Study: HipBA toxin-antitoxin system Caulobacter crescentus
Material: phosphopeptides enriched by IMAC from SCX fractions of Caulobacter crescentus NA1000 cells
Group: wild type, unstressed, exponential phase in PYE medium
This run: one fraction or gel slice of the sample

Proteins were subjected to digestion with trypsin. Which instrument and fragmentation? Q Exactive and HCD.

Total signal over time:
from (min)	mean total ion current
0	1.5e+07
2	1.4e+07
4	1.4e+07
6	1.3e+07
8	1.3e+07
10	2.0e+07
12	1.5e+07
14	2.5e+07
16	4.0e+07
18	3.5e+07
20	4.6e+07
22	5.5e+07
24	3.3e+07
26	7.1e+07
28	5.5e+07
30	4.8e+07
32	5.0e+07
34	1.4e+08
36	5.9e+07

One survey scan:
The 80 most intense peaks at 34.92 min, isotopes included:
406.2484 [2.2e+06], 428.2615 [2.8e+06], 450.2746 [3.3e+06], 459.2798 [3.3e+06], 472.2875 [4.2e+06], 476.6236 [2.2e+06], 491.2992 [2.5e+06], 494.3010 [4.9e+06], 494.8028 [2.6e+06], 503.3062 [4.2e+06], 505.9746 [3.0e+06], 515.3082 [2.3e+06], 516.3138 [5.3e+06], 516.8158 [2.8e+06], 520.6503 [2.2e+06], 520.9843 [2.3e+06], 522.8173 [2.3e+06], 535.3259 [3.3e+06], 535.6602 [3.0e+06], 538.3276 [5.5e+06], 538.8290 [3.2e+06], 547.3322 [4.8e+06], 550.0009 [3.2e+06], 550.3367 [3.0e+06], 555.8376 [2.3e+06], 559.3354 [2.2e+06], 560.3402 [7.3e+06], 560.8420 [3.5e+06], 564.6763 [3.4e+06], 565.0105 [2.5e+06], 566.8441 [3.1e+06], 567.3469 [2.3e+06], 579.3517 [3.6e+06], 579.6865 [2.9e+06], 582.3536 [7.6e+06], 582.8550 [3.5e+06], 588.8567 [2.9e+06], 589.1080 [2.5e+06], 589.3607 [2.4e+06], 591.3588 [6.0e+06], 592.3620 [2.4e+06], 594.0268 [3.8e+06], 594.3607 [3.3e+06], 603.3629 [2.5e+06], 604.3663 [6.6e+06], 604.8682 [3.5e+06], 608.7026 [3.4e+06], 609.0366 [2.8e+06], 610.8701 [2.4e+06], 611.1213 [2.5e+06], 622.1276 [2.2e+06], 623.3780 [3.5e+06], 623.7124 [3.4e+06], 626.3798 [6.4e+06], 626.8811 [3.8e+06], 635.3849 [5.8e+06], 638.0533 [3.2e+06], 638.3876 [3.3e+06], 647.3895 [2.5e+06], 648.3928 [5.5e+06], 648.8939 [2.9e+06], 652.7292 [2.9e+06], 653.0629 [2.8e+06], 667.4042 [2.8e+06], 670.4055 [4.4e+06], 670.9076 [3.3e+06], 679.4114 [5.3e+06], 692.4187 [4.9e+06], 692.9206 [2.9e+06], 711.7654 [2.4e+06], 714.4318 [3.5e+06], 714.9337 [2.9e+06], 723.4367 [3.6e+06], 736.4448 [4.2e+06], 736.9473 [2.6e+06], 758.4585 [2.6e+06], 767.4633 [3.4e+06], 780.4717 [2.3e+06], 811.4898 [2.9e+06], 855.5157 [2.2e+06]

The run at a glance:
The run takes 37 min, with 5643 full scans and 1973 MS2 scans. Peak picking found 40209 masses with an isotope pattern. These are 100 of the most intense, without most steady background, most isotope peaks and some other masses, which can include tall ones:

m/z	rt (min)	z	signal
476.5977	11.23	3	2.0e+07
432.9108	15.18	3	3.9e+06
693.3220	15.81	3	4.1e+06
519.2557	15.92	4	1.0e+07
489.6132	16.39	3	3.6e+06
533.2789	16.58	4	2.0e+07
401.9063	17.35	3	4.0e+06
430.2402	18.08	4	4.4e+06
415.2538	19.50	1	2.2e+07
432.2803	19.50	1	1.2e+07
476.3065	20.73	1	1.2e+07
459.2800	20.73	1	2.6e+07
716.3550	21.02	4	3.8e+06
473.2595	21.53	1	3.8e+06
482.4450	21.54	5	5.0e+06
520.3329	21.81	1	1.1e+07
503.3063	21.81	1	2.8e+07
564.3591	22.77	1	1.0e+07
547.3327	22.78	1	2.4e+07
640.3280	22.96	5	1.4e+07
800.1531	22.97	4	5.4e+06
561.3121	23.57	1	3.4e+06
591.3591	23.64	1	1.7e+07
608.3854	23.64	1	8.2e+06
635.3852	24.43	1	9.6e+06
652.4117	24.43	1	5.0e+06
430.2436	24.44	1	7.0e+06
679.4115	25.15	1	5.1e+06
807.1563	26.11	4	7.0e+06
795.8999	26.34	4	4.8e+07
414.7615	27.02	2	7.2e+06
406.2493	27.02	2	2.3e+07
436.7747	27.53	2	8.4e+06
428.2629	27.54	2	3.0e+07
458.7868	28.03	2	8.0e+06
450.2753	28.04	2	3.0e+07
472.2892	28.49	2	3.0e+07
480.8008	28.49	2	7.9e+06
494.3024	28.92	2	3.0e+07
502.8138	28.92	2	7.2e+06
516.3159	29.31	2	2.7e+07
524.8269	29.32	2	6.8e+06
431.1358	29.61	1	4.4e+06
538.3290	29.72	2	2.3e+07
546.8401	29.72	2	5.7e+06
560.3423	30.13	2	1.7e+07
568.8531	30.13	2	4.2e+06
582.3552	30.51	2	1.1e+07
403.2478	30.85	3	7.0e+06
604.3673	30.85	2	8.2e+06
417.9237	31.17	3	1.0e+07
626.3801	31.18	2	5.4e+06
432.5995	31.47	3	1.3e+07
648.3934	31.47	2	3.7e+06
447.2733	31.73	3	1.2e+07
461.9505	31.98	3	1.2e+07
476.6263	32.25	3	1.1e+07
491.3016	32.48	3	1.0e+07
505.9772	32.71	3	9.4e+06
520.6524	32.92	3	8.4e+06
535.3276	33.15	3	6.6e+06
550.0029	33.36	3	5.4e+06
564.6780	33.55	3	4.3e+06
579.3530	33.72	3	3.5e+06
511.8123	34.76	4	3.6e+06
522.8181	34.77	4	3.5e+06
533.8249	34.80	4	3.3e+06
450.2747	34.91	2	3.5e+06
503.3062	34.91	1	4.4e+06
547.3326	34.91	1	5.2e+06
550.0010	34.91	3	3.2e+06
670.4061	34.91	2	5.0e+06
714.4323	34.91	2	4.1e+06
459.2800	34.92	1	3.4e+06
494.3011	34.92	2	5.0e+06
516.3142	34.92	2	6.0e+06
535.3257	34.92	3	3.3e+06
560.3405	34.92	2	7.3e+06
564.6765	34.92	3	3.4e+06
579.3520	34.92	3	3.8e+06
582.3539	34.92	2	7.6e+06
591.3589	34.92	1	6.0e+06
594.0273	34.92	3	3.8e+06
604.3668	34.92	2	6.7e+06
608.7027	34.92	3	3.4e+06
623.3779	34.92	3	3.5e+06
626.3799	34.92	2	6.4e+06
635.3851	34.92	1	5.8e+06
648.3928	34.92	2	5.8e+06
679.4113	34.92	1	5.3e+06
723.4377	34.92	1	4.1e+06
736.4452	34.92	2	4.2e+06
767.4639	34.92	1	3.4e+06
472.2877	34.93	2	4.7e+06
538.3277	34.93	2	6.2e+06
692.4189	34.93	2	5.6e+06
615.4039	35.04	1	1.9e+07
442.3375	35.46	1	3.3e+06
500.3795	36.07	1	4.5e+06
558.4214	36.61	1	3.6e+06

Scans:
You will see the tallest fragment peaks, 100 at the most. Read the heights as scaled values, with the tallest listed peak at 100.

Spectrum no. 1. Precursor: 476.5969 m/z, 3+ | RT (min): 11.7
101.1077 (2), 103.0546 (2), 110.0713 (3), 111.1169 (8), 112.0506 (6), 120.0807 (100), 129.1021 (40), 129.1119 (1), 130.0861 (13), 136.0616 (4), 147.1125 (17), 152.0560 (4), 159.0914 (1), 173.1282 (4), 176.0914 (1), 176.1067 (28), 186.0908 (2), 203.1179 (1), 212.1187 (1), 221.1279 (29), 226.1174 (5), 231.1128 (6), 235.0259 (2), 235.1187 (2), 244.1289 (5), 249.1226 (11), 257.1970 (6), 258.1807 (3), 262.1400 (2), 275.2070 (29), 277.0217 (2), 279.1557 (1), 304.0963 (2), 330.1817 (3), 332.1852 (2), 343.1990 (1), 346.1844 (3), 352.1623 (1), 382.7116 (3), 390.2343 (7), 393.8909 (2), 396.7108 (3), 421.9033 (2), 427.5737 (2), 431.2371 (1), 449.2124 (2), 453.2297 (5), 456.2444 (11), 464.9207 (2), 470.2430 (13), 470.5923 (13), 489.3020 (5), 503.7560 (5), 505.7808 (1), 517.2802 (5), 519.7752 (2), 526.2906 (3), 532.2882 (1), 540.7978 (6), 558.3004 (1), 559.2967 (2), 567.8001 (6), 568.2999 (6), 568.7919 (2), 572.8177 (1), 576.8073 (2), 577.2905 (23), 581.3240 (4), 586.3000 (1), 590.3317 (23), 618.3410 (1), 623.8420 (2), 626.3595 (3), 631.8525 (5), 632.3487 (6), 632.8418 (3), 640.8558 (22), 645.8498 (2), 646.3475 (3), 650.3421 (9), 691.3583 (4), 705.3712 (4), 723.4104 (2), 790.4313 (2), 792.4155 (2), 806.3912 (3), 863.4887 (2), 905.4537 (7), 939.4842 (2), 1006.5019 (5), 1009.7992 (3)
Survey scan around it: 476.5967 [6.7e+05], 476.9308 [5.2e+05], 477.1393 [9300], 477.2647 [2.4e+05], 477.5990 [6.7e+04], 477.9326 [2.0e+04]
Ranking: {"FTVNRSPHVDKK": "99%"}
Source protein: Small ribosomal subunit protein uS10 (rpsJ, B8H4D3)
Annotation: y1 (147.1125) | y2 (275.2070) | y3 (390.2343) | y4 (489.3020) | y5 (626.3595) | y6 (723.4104) | y9²⁺ (540.7978) | y10²⁺ (590.3317) | y10³⁺ (393.8909) | y11²⁺ (640.8558) | y11³⁺ (427.5737) | b2 (249.1226) | b6 (705.3712) | b8 (939.4842) | b8²⁺ (470.2430) | b9²⁺ (519.7752) | b10²⁺ (577.2905) | y1-H2O (129.1021) | y1-NH3 (130.0861) | y2-H2O (257.1970) | y2-NH3 (258.1807) | y9-NH3²⁺ (532.2882) | y10-H2O²⁺ (581.3240) | y11-H2O²⁺ (631.8525) | y11-NH3²⁺ (632.3487) | b2-H2O (231.1128) | b3-H2O (330.1817) | a2 (221.1279) | parent-H2O³⁺ (470.5923) | PH internal (235.1187) | DK internal (244.1289) | VDK internal (343.1990) | HVD internal (352.1623) | PHVD internal (449.2124) | imm(K) (101.1077) | imm(H) (110.0713) | imm(F) (120.0807) | imm(R) (129.1119)

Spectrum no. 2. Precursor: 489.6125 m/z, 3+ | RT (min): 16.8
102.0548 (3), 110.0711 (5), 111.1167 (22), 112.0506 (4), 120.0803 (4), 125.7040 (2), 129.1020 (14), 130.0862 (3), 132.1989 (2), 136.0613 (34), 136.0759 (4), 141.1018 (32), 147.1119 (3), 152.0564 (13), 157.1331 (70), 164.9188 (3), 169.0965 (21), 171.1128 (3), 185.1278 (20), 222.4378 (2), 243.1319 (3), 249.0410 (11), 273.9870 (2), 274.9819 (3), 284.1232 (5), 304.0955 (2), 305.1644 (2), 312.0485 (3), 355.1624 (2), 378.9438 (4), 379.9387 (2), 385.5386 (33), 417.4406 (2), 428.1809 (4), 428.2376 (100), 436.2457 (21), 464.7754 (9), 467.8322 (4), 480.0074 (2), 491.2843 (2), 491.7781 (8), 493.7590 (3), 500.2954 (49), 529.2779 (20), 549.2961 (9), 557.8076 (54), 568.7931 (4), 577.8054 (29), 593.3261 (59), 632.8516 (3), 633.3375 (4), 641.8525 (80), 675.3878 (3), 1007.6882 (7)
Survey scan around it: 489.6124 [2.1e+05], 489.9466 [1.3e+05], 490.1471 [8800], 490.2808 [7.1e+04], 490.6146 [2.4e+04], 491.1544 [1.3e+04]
Ranking: {"ALPADAPRPGAFRK": "99%"}
Source protein: Large ribosomal subunit protein uL3 (rplC, Q9A8V3)
Annotation: y1 (147.1119) | y6 (675.3878) | y8²⁺ (464.7754) | y9²⁺ (500.2954) | y10²⁺ (557.8076) | y11²⁺ (593.3261) | y12²⁺ (641.8525) | y12³⁺ (428.2376) | b2 (185.1278) | y1-H2O (129.1020) | y1-NH3 (130.0862) | y9-NH3²⁺ (491.7781) | y10-NH3²⁺ (549.2961) | y12-H2O²⁺ (632.8516) | y12-NH3²⁺ (633.3375) | b9-H2O²⁺ (436.2457) | a2 (157.1331) | PA-CO internal (141.1018) | PA internal (169.0965) | PAD internal (284.1232) | PADA internal (355.1624) | imm(F) (120.0803)

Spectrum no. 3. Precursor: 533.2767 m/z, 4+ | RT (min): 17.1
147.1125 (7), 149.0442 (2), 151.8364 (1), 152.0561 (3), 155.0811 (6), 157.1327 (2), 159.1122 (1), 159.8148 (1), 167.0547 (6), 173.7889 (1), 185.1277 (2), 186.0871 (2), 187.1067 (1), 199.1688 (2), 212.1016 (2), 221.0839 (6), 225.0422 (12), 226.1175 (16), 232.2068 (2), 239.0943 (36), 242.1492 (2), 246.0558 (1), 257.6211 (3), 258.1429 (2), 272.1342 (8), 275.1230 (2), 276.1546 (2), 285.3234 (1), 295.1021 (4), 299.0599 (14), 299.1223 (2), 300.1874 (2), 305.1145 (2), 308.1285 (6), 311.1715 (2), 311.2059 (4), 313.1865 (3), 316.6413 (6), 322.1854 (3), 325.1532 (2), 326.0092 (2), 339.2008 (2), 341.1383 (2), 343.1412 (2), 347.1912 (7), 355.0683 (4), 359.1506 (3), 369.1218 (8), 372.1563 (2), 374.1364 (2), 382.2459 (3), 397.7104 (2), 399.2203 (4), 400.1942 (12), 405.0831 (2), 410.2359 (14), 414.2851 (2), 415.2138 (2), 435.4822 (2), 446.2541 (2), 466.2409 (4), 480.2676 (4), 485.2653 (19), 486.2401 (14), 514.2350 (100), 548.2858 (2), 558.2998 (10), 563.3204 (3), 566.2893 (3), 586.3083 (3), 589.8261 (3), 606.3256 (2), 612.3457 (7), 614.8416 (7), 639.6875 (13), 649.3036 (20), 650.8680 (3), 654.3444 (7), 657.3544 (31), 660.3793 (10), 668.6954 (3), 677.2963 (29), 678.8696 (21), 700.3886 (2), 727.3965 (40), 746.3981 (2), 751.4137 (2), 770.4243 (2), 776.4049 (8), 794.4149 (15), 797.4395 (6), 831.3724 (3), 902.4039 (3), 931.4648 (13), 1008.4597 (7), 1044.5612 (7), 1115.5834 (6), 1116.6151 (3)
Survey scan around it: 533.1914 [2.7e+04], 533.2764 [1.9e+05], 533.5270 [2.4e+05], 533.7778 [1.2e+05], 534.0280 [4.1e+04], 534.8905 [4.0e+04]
Ranking: {"RDQNYPGAIAIHHPNVAEK": "99%"}
Source protein: Protease 1 (P15636, Achromobacter lyticus), a common contaminant
Annotation: y1 (147.1125) | y2 (276.1546) | y3 (347.1912) | y6 (657.3544) | y7 (794.4149) | y7²⁺ (397.7104) | y8 (931.4648) | y8²⁺ (466.2409) | y9 (1044.5612) | y10 (1115.5834) | y10²⁺ (558.2998) | y11²⁺ (614.8416) | y13²⁺ (678.8696) | y14²⁺ (727.3965) | y14³⁺ (485.2653) | b2 (272.1342) | b3 (400.1942) | b4 (514.2350) | b4²⁺ (257.6211) | b5 (677.2963) | b7 (831.3724) | b8 (902.4039) | y2-H2O (258.1429) | y7-H2O (776.4049) | y11-NH3²⁺ (606.3256) | a4 (486.2401) | a5 (649.3036) | PG internal (155.0811) | AI-CO internal (157.1327) | AI internal (185.1277) | PN internal (212.1016) | PGA internal (226.1175) | GAI internal (242.1492) | HH internal (275.1230) | PNV internal (311.1715) | GAIA internal (313.1865) | AIH internal (322.1854) | PGAI internal (339.2008) | PGAIA internal (410.2359)

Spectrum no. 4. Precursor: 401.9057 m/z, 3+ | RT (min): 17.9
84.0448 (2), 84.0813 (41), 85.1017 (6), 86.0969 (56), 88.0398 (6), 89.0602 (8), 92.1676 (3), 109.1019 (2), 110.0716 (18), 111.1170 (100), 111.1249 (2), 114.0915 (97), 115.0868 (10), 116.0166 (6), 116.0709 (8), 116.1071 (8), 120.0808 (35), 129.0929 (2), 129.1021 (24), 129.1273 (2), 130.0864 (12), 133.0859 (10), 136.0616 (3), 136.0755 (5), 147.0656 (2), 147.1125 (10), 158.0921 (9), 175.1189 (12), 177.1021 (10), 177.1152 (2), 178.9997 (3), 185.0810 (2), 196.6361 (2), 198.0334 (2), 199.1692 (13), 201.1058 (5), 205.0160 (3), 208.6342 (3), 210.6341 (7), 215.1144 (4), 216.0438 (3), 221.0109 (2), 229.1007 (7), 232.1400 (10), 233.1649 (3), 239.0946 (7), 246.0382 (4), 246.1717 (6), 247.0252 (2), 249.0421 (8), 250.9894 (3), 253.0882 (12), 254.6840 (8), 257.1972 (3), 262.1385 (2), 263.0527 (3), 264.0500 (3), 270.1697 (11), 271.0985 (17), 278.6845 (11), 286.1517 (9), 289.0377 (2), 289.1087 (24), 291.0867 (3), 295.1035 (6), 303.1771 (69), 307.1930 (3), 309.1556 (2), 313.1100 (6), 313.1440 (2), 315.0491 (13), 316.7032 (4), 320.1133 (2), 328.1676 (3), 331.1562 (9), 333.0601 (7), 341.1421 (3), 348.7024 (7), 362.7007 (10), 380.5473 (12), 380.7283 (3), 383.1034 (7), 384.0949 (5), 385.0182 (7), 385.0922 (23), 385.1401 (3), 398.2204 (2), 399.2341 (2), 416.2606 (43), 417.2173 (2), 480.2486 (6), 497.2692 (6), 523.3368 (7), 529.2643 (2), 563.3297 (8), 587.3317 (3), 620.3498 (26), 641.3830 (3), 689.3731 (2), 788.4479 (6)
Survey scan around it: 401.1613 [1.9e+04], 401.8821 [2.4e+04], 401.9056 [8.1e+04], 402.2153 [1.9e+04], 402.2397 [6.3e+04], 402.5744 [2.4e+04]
Ranking: {"KKPMVGFIAGR": "99%"}
Source protein: Succinate--CoA ligase [ADP-forming] subunit alpha (sucD, A0A0H3C3C4)
Annotation: y1 (175.1189) | y2 (232.1400) | y3 (303.1771) | y4 (416.2606) | y4²⁺ (208.6342) | y5 (563.3297) | y6 (620.3498) | b2 (257.1972) | b2²⁺ (129.1021) | b6 (641.3830) | b7 (788.4479) | y1-NH3 (158.0921) | y2-NH3 (215.1144) | y3-NH3 (286.1517) | y4-NH3 (399.2341) | y8-NH3²⁺ (417.2173) | PMV internal (328.1676) | imm(K-NH3) (84.0813) | imm(L/I) (86.0969) | imm(F) (120.0808)

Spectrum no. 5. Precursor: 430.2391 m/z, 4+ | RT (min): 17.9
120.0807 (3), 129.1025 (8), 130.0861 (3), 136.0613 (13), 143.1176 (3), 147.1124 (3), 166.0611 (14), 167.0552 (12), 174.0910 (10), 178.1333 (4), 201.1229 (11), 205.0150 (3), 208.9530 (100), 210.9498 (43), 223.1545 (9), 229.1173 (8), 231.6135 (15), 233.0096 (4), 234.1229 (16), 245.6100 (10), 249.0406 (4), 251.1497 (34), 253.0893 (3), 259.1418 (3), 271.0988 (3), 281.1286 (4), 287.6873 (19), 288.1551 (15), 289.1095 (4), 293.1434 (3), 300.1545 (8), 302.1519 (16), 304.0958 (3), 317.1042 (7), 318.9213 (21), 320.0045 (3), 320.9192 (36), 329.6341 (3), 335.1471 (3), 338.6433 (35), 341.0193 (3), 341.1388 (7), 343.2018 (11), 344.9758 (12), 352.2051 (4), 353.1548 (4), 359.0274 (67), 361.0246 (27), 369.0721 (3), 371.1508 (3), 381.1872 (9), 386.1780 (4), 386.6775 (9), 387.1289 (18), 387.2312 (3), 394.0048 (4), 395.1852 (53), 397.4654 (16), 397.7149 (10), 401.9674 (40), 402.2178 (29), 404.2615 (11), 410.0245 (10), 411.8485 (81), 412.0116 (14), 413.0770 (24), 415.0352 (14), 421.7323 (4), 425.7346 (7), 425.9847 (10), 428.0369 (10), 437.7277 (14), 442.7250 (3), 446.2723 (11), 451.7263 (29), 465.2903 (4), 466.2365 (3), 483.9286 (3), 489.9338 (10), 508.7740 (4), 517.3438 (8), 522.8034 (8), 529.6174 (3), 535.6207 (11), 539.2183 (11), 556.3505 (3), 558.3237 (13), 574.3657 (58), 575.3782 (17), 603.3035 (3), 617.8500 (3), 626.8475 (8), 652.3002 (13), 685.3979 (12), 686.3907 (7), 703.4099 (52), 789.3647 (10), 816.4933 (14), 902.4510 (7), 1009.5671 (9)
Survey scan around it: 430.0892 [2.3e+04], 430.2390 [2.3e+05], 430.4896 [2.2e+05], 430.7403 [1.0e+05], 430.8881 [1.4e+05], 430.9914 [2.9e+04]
Ranking: {"LHSQHADLLEGIRTK": "99%"}
Source protein: ATP synthase subunit alpha (atpA, B8H5I2)
Annotation: y1 (147.1124) | y3 (404.2615) | y4 (517.3438) | y5 (574.3657) | y5²⁺ (287.6873) | y6 (703.4099) | y6²⁺ (352.2051) | y7 (816.4933) | y8²⁺ (465.2903) | y9²⁺ (522.8034) | y10²⁺ (558.3237) | y11²⁺ (626.8475) | y13³⁺ (489.9338) | y14³⁺ (535.6207) | y14⁴⁺ (401.9674) | b2 (251.1497) | b4 (466.2365) | b5 (603.3035) | b5²⁺ (302.1519) | b7 (789.3647) | b7²⁺ (395.1852) | b8 (902.4510) | b8²⁺ (451.7263) | y1-H2O (129.1025) | y1-NH3 (130.0861) | y3-NH3 (387.2312) | y5-H2O (556.3505) | y6-H2O (685.3979) | y6-NH3 (686.3907) | y6-H2O²⁺ (343.2018) | y11-H2O²⁺ (617.8500) | b5-H2O²⁺ (293.1434) | b7-H2O²⁺ (386.1780) | b7-NH3²⁺ (386.6775) | b8-H2O²⁺ (442.7250) | a2 (223.1545) | parent-H2O⁴⁺ (425.7346) | parent-NH3⁴⁺ (425.9847) | ADL internal (300.1545) | HSQ-H2O internal (335.1471) | HSQ internal (353.1548) | y14⁴⁺+i (402.2178)

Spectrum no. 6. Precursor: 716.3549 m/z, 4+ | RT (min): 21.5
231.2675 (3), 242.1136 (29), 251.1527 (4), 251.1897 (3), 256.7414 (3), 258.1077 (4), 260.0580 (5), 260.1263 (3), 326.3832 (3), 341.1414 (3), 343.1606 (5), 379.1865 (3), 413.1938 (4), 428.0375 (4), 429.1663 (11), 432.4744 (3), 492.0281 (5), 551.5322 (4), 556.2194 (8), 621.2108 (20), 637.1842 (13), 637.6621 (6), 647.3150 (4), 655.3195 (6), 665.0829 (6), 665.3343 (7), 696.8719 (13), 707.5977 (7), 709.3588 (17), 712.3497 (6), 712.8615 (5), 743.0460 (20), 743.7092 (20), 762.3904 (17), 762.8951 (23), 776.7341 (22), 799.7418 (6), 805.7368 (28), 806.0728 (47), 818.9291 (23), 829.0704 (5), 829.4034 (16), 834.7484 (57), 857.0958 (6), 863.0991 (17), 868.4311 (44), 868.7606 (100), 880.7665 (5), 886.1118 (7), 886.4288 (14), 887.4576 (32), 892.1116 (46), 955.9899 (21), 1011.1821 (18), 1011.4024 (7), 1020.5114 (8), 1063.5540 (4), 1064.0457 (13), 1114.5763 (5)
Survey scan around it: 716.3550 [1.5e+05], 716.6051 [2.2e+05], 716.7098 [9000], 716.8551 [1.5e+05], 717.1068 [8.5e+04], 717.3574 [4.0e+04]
Ranking: {"STATSSTTSQHHIMGVYNRAPLAFER": "90%"}
Source protein: Acetylornithine aminotransferase 2 (argD2, Q9A652)
Annotation: y12²⁺ (696.8719) | y13²⁺ (762.3904) | y14²⁺ (818.9291) | y15²⁺ (887.4576) | y16²⁺ (955.9899) | y16³⁺ (637.6621) | y18²⁺ (1063.5540) | y18³⁺ (709.3588) | y19³⁺ (743.0460) | y20³⁺ (776.7341) | y21³⁺ (805.7368) | y22³⁺ (834.7484) | y23³⁺ (868.4311) | y24³⁺ (892.1116) | b3 (260.1263) | b3-H2O (242.1136) | b4-H2O (343.1606) | y13²⁺+i (762.8951) | y21³⁺+i (806.0728) | y23³⁺+i (868.7606)

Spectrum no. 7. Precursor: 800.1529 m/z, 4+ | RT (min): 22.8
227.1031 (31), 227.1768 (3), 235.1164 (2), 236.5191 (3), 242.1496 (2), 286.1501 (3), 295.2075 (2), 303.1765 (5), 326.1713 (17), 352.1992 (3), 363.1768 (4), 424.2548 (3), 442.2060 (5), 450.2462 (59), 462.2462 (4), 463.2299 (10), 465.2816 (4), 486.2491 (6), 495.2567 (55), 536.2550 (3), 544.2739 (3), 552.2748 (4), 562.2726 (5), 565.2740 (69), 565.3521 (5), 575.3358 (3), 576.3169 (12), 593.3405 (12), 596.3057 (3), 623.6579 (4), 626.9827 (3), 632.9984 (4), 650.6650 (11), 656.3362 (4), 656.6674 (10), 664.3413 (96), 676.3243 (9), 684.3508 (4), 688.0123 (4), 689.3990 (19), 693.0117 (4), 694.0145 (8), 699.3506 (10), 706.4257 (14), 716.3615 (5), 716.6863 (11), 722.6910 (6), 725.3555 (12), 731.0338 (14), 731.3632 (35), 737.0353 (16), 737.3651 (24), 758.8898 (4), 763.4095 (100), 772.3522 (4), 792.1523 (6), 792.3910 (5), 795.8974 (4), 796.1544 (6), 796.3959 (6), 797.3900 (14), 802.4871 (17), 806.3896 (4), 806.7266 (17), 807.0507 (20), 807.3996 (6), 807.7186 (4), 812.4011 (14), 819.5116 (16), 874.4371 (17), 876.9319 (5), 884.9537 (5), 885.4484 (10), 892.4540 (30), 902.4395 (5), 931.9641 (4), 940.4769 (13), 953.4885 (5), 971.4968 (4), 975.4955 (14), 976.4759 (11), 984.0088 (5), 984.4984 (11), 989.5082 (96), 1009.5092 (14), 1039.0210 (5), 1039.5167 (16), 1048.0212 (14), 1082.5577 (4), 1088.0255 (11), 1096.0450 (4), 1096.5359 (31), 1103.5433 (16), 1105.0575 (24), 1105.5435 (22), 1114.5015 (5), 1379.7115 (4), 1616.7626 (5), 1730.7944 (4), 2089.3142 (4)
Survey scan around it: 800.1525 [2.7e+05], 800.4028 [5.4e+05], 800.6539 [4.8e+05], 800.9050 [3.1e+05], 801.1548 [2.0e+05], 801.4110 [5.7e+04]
Ranking: {"QLTHLLIYNNGEHPHQAQNPEVVDFAGR": "99%"}
Source protein: Large ribosomal subunit protein uL13 (rplM, A0A0H3C7X8)
Annotation: y3 (303.1765) | y4 (450.2462) | y5 (565.2740) | y6 (664.3413) | y7 (763.4095) | y8 (892.4540) | y9 (989.5082) | y9²⁺ (495.2567) | y10 (1103.5433) | y10²⁺ (552.2748) | b2 (242.1496) | b5 (593.3405) | b6 (706.4257) | b7 (819.5116) | b17²⁺ (984.0088) | b17³⁺ (656.3362) | b18²⁺ (1048.0212) | b19²⁺ (1105.0575) | b19³⁺ (737.0353) | b21³⁺ (812.4011) | y3-NH3 (286.1501) | y8-H2O (874.4371) | y9-H2O (971.4968) | y9-H2O²⁺ (486.2491) | b3-NH3 (326.1713) | b4-H2O (462.2462) | b4-NH3 (463.2299) | b5-H2O (575.3358) | b5-NH3 (576.3169) | b6-NH3 (689.3990) | b7-NH3 (802.4871) | b12-NH3 (1379.7115) | b13-NH3²⁺ (758.8898) | b14-NH3²⁺ (807.3996) | b17-NH3²⁺ (975.4955) | b18-H2O²⁺ (1039.0210) | b18-NH3²⁺ (1039.5167) | b19-H2O²⁺ (1096.0450) | b19-NH3²⁺ (1096.5359) | parent-NH3⁴⁺ (795.8974) | PE internal (227.1031) | LL internal (227.1768) | LTH internal (352.1992) | PHQ internal (363.1768) | QAQN internal (442.2060) | LTHL internal (465.2816) | PHQAQ internal (562.2726) | b17³⁺+i (656.6674) | b19³⁺+i (737.3651) | parent-NH3⁴⁺+i (796.1544)

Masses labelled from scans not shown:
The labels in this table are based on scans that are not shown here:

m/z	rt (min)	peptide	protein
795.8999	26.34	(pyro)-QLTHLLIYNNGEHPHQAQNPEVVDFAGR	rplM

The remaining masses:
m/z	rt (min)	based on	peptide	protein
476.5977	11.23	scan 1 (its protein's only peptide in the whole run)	FTVNRSPHVDKK	rpsJ (rests on one peptide)
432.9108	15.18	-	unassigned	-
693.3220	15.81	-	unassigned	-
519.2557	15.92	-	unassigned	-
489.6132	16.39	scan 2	ALPADAPRPGAFRK	rplC
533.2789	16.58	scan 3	RDQNYPGAIAIHHPNVAEK	Protease 1 (P15636) of Achromobacter lyticus, a contaminant
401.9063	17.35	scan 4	KKPMVGFIAGR	sucD
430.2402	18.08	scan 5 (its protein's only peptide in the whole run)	LHSQHADLLEGIRTK	atpA (rests on one peptide)
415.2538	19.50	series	likely a PEG-type polymer or detergent, in a series with steps of C2H4O	-
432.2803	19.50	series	likely a PEG-type polymer or detergent, in a series with steps of C2H4O	-
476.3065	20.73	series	likely a PEG-type polymer or detergent, in a series with steps of C2H4O	-
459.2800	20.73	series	likely a PEG-type polymer or detergent, in a series with steps of C2H4O	-
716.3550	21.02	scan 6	STATSSTTSQHHIMGVYNRAPLAFER	argD2
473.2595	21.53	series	likely a PEG-type polymer or detergent, in a series with steps of C2H4O	-
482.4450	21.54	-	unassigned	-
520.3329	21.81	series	likely a PEG-type polymer or detergent, in a series with steps of C2H4O	-
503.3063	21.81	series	likely a PEG-type polymer or detergent, in a series with steps of C2H4O	-
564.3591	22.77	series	likely a PEG-type polymer or detergent, in a series with steps of C2H4O	-
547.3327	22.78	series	likely a PEG-type polymer or detergent, in a series with steps of C2H4O	-
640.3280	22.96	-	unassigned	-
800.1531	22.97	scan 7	QLTHLLIYNNGEHPHQAQNPEVVDFAGR	rplM
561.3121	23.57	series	likely a PEG-type polymer or detergent, in a series with steps of C2H4O	-
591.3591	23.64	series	likely a PEG-type polymer or detergent, in a series with steps of C2H4O	-
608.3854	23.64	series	likely a PEG-type polymer or detergent, in a series with steps of C2H4O	-
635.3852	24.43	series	likely a PEG-type polymer or detergent, in a series with steps of C2H4O	-
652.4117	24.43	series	likely a PEG-type polymer or detergent, in a series with steps of C2H4O	-
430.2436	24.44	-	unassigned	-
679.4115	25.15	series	likely a PEG-type polymer or detergent, in a series with steps of C2H4O	-
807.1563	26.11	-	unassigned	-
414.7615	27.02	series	likely a PEG-type polymer or detergent, in a series with steps of C2H4O	-
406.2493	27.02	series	likely a PEG-type polymer or detergent, in a series with steps of C2H4O	-
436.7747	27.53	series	likely a PEG-type polymer or detergent, in a series with steps of C2H4O	-
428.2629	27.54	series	likely a PEG-type polymer or detergent, in a series with steps of C2H4O	-
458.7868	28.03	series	likely a PEG-type polymer or detergent, in a series with steps of C2H4O	-
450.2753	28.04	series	likely a PEG-type polymer or detergent, in a series with steps of C2H4O	-
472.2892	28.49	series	likely a PEG-type polymer or detergent, in a series with steps of C2H4O	-
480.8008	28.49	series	likely a PEG-type polymer or detergent, in a series with steps of C2H4O	-
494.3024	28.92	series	likely a PEG-type polymer or detergent, in a series with steps of C2H4O	-
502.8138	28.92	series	likely a PEG-type polymer or detergent, in a series with steps of C2H4O	-
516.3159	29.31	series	likely a PEG-type polymer or detergent, in a series with steps of C2H4O	-
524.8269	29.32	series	likely a PEG-type polymer or detergent, in a series with steps of C2H4O	-
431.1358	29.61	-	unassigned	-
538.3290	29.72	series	likely a PEG-type polymer or detergent, in a series with steps of C2H4O	-
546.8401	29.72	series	likely a PEG-type polymer or detergent, in a series with steps of C2H4O	-
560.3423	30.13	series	likely a PEG-type polymer or detergent, in a series with steps of C2H4O	-
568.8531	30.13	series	likely a PEG-type polymer or detergent, in a series with steps of C2H4O	-
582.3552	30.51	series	likely a PEG-type polymer or detergent, in a series with steps of C2H4O	-
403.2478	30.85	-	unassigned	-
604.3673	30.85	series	likely a PEG-type polymer or detergent, in a series with steps of C2H4O	-
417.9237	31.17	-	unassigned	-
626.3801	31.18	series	likely a PEG-type polymer or detergent, in a series with steps of C2H4O	-
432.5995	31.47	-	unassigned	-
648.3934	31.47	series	likely a PEG-type polymer or detergent, in a series with steps of C2H4O	-
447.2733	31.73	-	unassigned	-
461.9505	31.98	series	likely a PEG-type polymer or detergent, in a series with steps of C2H4O	-
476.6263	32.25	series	likely a PEG-type polymer or detergent, in a series with steps of C2H4O	-
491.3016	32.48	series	likely a PEG-type polymer or detergent, in a series with steps of C2H4O	-
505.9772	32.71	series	likely a PEG-type polymer or detergent, in a series with steps of C2H4O	-
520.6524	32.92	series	likely a PEG-type polymer or detergent, in a series with steps of C2H4O	-
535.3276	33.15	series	likely a PEG-type polymer or detergent, in a series with steps of C2H4O	-
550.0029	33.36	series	likely a PEG-type polymer or detergent, in a series with steps of C2H4O	-
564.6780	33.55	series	likely a PEG-type polymer or detergent, in a series with steps of C2H4O	-
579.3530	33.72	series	likely a PEG-type polymer or detergent, in a series with steps of C2H4O	-
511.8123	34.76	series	likely a PEG-type polymer or detergent, in a series with steps of C2H4O	-
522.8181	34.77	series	likely a PEG-type polymer or detergent, in a series with steps of C2H4O	-
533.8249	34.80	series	likely a PEG-type polymer or detergent, in a series with steps of C2H4O	-
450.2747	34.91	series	likely a PEG-type polymer or detergent, in a series with steps of C2H4O	-
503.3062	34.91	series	likely a PEG-type polymer or detergent, in a series with steps of C2H4O	-
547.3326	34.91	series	likely a PEG-type polymer or detergent, in a series with steps of C2H4O	-
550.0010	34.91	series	likely a PEG-type polymer or detergent, in a series with steps of C2H4O	-
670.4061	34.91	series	likely a PEG-type polymer or detergent, in a series with steps of C2H4O	-
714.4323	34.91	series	likely a PEG-type polymer or detergent, in a series with steps of C2H4O	-
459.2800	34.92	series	likely a PEG-type polymer or detergent, in a series with steps of C2H4O	-
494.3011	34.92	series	likely a PEG-type polymer or detergent, in a series with steps of C2H4O	-
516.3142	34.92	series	likely a PEG-type polymer or detergent, in a series with steps of C2H4O	-
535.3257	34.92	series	likely a PEG-type polymer or detergent, in a series with steps of C2H4O	-
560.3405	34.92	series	likely a PEG-type polymer or detergent, in a series with steps of C2H4O	-
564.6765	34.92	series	likely a PEG-type polymer or detergent, in a series with steps of C2H4O	-
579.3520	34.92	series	likely a PEG-type polymer or detergent, in a series with steps of C2H4O	-
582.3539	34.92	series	likely a PEG-type polymer or detergent, in a series with steps of C2H4O	-
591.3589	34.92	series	likely a PEG-type polymer or detergent, in a series with steps of C2H4O	-
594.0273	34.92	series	likely a PEG-type polymer or detergent, in a series with steps of C2H4O	-
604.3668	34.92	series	likely a PEG-type polymer or detergent, in a series with steps of C2H4O	-
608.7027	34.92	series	likely a PEG-type polymer or detergent, in a series with steps of C2H4O	-
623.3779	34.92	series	likely a PEG-type polymer or detergent, in a series with steps of C2H4O	-
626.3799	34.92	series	likely a PEG-type polymer or detergent, in a series with steps of C2H4O	-
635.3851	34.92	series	likely a PEG-type polymer or detergent, in a series with steps of C2H4O	-
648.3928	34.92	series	likely a PEG-type polymer or detergent, in a series with steps of C2H4O	-
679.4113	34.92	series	likely a PEG-type polymer or detergent, in a series with steps of C2H4O	-
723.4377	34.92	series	likely a PEG-type polymer or detergent, in a series with steps of C2H4O	-
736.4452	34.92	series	likely a PEG-type polymer or detergent, in a series with steps of C2H4O	-
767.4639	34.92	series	likely a PEG-type polymer or detergent, in a series with steps of C2H4O	-
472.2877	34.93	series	likely a PEG-type polymer or detergent, in a series with steps of C2H4O	-
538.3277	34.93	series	likely a PEG-type polymer or detergent, in a series with steps of C2H4O	-
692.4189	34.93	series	likely a PEG-type polymer or detergent, in a series with steps of C2H4O	-
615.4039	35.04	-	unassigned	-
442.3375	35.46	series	likely a PEG-type polymer or detergent, in a series with steps of C2H4O	-
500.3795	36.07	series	likely a PEG-type polymer or detergent, in a series with steps of C2H4O	-
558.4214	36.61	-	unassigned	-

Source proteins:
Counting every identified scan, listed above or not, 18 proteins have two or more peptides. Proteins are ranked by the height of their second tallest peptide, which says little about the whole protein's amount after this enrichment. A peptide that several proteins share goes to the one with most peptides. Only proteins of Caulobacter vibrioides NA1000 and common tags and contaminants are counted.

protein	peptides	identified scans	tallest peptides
Large ribosomal subunit protein uL13 (rplM, A0A0H3C7X8)	4	12	4.8e+07 1.1e+06 2.5e+04
Large ribosomal subunit protein uL3 (rplC, Q9A8V3)	3	5	3.6e+06 9.7e+05 0
M28-family zinc peptidase (CCNA_02662, A0A0H3CB63)	2	3	2.0e+06 5.3e+05
N-succinylarginine dihydrolase 2 (astB2, Q9A7W1)	2	2	6.1e+05 2.1e+05
Protease 1 (P15636, Achromobacter lyticus), a common contaminant	3	7	2.0e+07 1.6e+05 1.3e+05
Probable glycine dehydrogenase (decarboxylating) subunit 2 (gcvPB, Q9A354)	2	5	2.4e+06 1.5e+05
Large ribosomal subunit protein bL25 (rplY, B8GZU9)	2	3	1.8e+05 1.4e+05
Small ribosomal subunit protein uS4 (rpsD, B8H053)	2	3	1.0e+06 1.1e+05
Acetylornithine aminotransferase 2 (argD2, Q9A652)	2	2	3.8e+06 1.0e+05
AMP nucleosidase (amn, A0A0H3C461)	2	3	1.2e+05 7.6e+04
Albumin (ALB, P02769, Bos taurus), a common contaminant	3	3	8.9e+04 6.5e+04 5.4e+04
Glutamine synthetase (glnA, A0A0H3C9D7)	2	4	4.5e+05 5.9e+04
Fumarylpyruvate hydrolase (CCNA_03682, A0A0H3CE09)	2	5	1.2e+06 4.1e+04
Succinate--CoA ligase [ADP-forming] subunit alpha (sucD, A0A0H3C3C4)	2	5	4.0e+06 3.7e+04
Vitamin B12 receptor (CCNA_01826, A0A0H3C7I0)	2	3	2.3e+05 0
Translation initiation factor IF-2 (infB, Q9AC25)	2	2	7.2e+04 0
TonB-dependent receptor (CCNA_00858, A0A0H3C6P3)	2	2	1.2e+05 0
Peptidase, M14 family (CCNA_00313, A0A0H3C5L8)	2	2	0 0